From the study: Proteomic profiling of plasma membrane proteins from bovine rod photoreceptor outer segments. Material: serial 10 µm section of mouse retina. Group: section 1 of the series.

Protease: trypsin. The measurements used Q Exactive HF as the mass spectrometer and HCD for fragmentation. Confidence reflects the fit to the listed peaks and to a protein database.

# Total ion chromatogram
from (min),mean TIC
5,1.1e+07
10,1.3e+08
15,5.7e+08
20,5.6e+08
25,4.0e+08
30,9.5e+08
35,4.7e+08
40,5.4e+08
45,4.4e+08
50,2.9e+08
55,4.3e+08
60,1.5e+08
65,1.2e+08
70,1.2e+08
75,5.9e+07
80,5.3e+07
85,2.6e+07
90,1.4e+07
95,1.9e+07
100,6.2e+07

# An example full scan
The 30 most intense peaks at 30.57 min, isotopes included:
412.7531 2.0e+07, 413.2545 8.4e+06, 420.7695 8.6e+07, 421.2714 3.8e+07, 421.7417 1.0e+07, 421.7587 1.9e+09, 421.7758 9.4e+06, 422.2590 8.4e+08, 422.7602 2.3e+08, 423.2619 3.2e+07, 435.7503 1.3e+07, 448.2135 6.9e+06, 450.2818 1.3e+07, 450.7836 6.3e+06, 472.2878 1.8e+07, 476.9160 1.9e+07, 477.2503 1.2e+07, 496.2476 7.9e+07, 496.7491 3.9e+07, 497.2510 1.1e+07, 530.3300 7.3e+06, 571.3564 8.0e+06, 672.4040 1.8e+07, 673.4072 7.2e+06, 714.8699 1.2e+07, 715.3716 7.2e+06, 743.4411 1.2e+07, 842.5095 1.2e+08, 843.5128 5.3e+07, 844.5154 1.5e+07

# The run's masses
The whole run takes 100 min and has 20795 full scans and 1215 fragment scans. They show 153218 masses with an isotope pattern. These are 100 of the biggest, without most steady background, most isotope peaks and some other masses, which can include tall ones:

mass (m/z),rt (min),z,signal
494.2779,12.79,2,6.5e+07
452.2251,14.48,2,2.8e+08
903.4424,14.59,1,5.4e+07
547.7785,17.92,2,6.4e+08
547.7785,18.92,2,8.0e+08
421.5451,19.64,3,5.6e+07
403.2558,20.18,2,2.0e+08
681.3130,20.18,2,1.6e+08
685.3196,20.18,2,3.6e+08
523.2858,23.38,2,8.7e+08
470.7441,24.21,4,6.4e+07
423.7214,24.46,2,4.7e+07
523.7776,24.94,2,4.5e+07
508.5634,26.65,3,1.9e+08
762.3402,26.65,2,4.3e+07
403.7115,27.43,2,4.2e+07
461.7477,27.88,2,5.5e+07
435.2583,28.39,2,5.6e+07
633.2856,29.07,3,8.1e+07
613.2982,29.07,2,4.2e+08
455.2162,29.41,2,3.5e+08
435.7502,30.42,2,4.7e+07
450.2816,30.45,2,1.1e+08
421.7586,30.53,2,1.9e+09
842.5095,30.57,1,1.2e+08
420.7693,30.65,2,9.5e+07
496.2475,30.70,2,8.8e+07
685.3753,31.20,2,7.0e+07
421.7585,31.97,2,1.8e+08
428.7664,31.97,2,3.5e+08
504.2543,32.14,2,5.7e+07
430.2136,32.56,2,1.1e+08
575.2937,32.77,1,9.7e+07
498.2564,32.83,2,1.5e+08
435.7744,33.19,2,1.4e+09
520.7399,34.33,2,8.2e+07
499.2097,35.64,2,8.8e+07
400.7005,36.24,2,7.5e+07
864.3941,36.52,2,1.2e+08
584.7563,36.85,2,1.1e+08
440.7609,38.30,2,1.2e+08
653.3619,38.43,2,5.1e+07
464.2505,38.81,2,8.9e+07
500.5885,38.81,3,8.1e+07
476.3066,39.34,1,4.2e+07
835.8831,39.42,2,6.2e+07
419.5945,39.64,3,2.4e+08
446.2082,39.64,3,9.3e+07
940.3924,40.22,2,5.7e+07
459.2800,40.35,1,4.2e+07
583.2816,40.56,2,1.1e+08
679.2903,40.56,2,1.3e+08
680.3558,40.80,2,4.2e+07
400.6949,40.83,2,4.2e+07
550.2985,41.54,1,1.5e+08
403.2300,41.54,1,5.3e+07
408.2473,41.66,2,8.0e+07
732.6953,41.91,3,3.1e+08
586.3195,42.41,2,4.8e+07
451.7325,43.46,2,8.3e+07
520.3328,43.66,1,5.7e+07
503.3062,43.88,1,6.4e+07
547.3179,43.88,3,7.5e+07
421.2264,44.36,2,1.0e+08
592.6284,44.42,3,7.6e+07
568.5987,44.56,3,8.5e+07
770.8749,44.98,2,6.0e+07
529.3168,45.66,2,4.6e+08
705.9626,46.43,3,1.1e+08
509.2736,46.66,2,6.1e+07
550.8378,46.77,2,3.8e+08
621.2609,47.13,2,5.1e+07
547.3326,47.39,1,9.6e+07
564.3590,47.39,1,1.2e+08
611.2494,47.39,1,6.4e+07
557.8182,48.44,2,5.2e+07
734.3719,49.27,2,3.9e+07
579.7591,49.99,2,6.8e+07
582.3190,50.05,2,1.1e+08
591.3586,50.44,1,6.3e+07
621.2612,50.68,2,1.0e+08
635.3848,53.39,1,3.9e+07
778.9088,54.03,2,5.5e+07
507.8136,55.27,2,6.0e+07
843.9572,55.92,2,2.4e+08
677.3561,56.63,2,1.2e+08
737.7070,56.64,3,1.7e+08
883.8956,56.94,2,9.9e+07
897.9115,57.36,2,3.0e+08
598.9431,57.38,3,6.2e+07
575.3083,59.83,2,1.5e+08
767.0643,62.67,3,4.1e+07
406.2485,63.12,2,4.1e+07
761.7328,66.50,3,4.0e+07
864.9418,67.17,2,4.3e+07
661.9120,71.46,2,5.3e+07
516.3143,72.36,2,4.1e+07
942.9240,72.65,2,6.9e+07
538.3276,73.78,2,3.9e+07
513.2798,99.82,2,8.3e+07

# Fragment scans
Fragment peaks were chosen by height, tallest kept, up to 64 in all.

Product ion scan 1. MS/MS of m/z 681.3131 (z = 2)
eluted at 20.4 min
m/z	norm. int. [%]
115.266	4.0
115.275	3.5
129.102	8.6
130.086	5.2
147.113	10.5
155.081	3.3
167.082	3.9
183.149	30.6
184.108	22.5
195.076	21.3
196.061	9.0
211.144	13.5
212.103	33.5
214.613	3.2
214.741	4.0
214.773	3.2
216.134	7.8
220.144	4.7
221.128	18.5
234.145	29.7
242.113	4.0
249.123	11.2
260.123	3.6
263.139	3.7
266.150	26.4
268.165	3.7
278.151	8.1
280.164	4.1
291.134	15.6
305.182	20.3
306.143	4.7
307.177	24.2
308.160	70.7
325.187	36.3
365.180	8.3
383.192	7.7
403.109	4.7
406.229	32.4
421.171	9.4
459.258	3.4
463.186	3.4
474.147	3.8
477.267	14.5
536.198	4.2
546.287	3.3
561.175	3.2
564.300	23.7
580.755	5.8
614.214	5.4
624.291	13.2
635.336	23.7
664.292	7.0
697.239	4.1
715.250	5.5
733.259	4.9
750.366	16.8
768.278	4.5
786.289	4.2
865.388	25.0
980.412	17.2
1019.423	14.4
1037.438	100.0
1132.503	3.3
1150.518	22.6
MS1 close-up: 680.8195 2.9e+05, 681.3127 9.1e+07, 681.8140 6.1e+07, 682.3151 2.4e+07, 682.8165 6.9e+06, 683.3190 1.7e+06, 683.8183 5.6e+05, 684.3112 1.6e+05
Ranked matches:
  NPLGDDDASATASK: confident, 99%
Protein: Rhodopsin (Rho, P15409)
Assigned peaks: 1037.44 -> y11; 308.16 -> b3-NH3; 325.19 -> b3; 212.10 -> b2; 406.23 -> y4; 183.15 -> int PL-CO; 234.15 -> y2; 865.39 -> y9; 307.18 -> b3-H2O; 564.30 -> y6; 635.34 -> y7; 1150.52 -> y12; 184.11 -> a2; 195.08 -> b2-NH3; 305.18 -> y3; 980.41 -> y10; 750.37 -> y8; 477.27 -> y5; 1019.42 -> y11-H2O; 211.14 -> int PL; 624.29 -> y13 2+; 147.11 -> y1; 129.10 -> y1-H2O; 365.18 -> b4-NH3; 216.13 -> y2-H2O; 383.19 -> int PLGD; 130.09 -> y1-NH3; 403.11 -> int GDDD; 242.11 -> int SAT-H2O; 268.17 -> int PLG; 260.12 -> int SAT; 459.26 -> y5-H2O; 546.29 -> y6-H2O; 1132.50 -> y12-H2O

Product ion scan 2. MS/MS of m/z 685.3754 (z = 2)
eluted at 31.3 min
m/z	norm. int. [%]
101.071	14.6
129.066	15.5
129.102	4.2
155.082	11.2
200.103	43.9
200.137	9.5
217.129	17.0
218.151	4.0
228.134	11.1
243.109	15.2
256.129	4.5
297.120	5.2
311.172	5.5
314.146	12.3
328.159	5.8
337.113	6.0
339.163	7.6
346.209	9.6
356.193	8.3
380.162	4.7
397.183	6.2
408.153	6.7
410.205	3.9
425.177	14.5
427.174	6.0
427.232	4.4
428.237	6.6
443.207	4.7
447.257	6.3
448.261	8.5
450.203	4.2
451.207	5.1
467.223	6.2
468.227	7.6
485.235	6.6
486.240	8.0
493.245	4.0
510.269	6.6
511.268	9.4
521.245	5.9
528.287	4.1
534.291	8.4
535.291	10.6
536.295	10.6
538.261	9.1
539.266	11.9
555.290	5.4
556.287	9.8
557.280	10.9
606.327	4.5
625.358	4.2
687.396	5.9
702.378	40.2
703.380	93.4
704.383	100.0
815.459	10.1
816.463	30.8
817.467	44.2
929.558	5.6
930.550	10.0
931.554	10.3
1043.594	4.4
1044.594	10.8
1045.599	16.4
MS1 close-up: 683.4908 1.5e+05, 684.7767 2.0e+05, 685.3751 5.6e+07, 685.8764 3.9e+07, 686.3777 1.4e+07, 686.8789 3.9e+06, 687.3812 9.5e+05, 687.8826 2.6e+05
Ranked matches:
  GAAQNIIPASTGAAK: confident, 99%
Protein: Glyceraldehyde-3-phosphate dehydrogenase (Gapdh, P16858)
Assigned peaks: 200.10 -> b3; 702.38 -> y8; 129.07 -> b2; 101.07 -> a2; 425.18 -> b5-NH3; 314.15 -> int AQN; 815.46 -> y9; 346.21 -> y4; 200.14 -> y2-H2O; 538.26 -> b6-NH3; 534.29 -> y6; 356.19 -> int QNI; 485.24 -> int PASTGA; 447.26 -> y5; 328.16 -> b4; 555.29 -> b6; 256.13 -> int PAS; 427.23 -> int AQNI; 129.10 -> y1-H2O; 218.15 -> y2

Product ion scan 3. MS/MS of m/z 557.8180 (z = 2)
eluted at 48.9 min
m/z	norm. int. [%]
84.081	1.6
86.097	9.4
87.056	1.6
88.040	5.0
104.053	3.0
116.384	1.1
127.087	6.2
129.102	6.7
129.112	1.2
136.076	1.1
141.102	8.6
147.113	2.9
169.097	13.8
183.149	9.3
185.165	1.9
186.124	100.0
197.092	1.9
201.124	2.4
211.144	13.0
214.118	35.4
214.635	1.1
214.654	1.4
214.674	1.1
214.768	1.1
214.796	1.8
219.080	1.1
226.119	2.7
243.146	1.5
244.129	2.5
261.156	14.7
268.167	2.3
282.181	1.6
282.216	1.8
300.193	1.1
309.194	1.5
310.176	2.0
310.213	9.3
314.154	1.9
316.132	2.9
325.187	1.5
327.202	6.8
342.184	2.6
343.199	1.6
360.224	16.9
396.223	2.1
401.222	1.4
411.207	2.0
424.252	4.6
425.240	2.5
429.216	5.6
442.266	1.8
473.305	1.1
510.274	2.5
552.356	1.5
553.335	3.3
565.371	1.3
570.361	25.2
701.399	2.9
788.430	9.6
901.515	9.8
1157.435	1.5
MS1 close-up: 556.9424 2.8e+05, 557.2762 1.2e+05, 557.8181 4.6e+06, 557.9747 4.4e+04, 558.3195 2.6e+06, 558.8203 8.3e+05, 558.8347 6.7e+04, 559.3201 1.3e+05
Ranked matches:
  NVLSMPIVNK: confident, 99%
Protein: Rod cGMP-specific 3',5'-cyclic phosphodiesterase subunit beta (Pde6b, P23440) (or a close relative)
Assigned peaks: 186.12 -> a2; 214.12 -> b2; 570.36 -> y5; 360.22 -> y3; 261.16 -> y2; 211.14 -> int PI; 901.52 -> y8; 788.43 -> y7; 86.10 -> L/I immonium; 183.15 -> int PI-CO; 310.21 -> int PIV; 327.20 -> b3; 129.10 -> y1-H2O; 429.22 -> int LSMP; 424.25 -> int PIVN; 553.34 -> y5-NH3; 104.05 -> M immonium; 701.40 -> y6; 147.11 -> y1; 316.13 -> int SMP; 342.18 -> int MPI; 244.13 -> y2-NH3; 201.12 -> int LS; 396.22 -> b4-H2O; 310.18 -> b3-NH3; 197.09 -> b2-NH3; 282.18 -> int VLS-H2O; 84.08 -> K-NH3 immonium; 87.06 -> a1; 343.20 -> y3-NH3; 309.19 -> b3-H2O; 243.15 -> y2-H2O; 219.08 -> int SM; 300.19 -> int VLS; 473.31 -> y4

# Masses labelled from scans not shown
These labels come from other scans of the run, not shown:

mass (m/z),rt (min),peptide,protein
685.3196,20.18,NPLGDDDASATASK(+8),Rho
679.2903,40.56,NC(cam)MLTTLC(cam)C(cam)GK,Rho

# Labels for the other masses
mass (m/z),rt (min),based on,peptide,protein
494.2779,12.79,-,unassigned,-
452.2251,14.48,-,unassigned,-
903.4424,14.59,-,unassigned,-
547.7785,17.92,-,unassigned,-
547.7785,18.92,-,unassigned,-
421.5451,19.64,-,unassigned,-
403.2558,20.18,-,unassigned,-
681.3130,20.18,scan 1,NPLGDDDASATASK,Rho
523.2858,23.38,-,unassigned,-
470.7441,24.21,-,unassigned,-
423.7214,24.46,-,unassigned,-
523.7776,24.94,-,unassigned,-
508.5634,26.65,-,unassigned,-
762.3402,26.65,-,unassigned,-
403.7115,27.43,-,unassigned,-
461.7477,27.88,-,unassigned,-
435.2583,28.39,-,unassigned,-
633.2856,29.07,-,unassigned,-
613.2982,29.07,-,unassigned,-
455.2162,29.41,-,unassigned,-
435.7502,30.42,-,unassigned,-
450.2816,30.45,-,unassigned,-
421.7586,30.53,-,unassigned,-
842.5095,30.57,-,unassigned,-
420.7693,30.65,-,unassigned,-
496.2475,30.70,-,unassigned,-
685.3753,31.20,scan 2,GAAQNIIPASTGAAK,Gapdh
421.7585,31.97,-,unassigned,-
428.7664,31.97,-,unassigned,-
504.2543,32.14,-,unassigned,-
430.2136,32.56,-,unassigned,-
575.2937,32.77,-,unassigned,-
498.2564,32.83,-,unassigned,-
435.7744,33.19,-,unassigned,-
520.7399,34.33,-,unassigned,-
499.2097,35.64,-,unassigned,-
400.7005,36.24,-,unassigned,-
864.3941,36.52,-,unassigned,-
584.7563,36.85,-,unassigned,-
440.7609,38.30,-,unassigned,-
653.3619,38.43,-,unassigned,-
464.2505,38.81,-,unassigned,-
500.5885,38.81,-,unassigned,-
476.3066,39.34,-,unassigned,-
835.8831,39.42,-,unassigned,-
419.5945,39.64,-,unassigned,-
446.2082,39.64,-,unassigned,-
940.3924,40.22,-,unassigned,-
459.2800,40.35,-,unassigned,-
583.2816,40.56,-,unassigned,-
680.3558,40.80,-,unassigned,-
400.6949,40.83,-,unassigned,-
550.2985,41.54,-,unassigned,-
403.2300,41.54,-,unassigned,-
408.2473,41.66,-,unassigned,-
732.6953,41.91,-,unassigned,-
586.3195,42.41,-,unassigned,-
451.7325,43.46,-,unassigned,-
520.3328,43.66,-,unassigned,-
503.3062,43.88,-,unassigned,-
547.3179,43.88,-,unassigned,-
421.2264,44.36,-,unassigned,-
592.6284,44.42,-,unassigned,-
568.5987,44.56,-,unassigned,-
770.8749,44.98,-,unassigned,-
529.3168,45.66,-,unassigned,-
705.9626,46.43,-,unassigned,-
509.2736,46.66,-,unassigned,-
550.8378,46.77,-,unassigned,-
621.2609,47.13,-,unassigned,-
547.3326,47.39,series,"probably an ethoxylated polymer, in a series 44.026 Da apart in neutral mass",-
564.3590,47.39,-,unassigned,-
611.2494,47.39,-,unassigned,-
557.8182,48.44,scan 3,NVLSMPIVNK,Pde6b (or a close relative)
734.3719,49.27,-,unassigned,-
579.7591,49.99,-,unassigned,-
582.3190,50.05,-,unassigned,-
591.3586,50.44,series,"probably an ethoxylated polymer, in a series 44.026 Da apart in neutral mass",-
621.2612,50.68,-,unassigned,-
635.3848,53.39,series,"probably an ethoxylated polymer, in a series 44.026 Da apart in neutral mass",-
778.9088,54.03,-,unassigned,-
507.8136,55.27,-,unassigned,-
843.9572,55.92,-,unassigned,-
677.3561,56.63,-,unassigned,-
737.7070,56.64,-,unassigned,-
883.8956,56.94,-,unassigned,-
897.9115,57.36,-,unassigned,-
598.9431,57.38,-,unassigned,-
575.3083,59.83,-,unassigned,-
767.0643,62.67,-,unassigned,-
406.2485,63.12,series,"probably an ethoxylated polymer, in a series 44.026 Da apart in neutral mass",-
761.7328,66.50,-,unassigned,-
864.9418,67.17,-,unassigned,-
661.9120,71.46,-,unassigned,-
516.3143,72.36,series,"probably an ethoxylated polymer, in a series 44.026 Da apart in neutral mass",-
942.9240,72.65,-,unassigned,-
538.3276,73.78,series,"probably an ethoxylated polymer, in a series 44.026 Da apart in neutral mass",-
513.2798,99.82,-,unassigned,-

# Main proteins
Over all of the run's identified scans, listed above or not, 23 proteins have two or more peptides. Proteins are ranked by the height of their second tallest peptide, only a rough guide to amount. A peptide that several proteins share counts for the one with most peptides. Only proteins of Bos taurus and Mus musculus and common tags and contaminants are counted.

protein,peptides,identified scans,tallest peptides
"Rhodopsin (Rho, P15409)",4,172,3.6e+08 1.3e+08 9.0e+06
"Pyruvate kinase PKM (Pkm, P52480)",2,6,2.7e+07 1.5e+07
"Rod cGMP-specific 3',5'-cyclic phosphodiesterase subunit beta (Pde6b, P23440)",5,20,5.2e+07 1.4e+07 1.3e+07
"Retinal-specific phospholipid-transporting ATPase ABCA4 (Abca4, O35600)",6,52,1.3e+07 1.1e+07 1.0e+07
"Prominin-1 (Prom1, O54990)",3,25,1.3e+07 1.0e+07 3.4e+06
"Isoform 3 of Transmembrane protein 237 (Tmem237, Q3V0J1-3) (or a close relative)",3,26,1.2e+07 8.7e+06 3.3e+06
"Albumin (ALB, P02769, Bos taurus)",3,9,2.3e+07 7.5e+06 5.3e+05
"Meckelin (Tmem67, Q8BR76)",4,26,8.7e+06 6.9e+06 4.9e+06
"Cadherin-related family member 1 (Cdhr1, Q8VHP6)",5,31,1.5e+07 6.1e+06 6.1e+06
"ADP/ATP translocase 1 (Slc25a4, P48962)",3,6,6.5e+06 3.8e+06 1.5e+06
"Fructose-bisphosphate aldolase A (Aldoa, P05064)",3,15,7.5e+06 2.7e+06 4.4e+04
"Recoverin (Rcvrn, P34057)",2,12,1.5e+07 2.0e+06
"Malate dehydrogenase, mitochondrial (Mdh2, P08249)",4,6,2.2e+06 2.0e+06 1.3e+06
"Na(+)/H(+) exchange regulatory cofactor NHE-RF1 (Nherf1, P70441)",2,3,1.8e+06 1.5e+06
"ATP synthase F(1) complex subunit gamma, mitochondrial (Atp5f1c, Q91VR2)",2,5,1.6e+06 1.1e+06
"ATP synthase F(1) complex subunit alpha, mitochondrial (Atp5f1a, Q03265)",2,4,6.7e+06 1.1e+06
"Rod outer segment membrane protein 1 (Rom1, P32958)",3,4,2.9e+07 5.5e+05 0
"Heat shock protein HSP 90-alpha (Hsp90aa1, P07901)",2,5,1.4e+06 4.9e+05
"GTP-binding nuclear protein Ran (Ran, P62827)",2,2,2.0e+06 4.7e+05
"Rootletin (Crocc, Q8CJ40)",2,4,5.4e+05 3.2e+05
"Vesicle-fusing ATPase (Nsf, P46460)",2,3,7.3e+05 2.9e+05
"Peripherin-2 (Prph2, P15499)",2,3,3.3e+07 2.9e+05
"Glyceraldehyde-3-phosphate dehydrogenase (Gapdh, P16858)",2,6,7.0e+07 0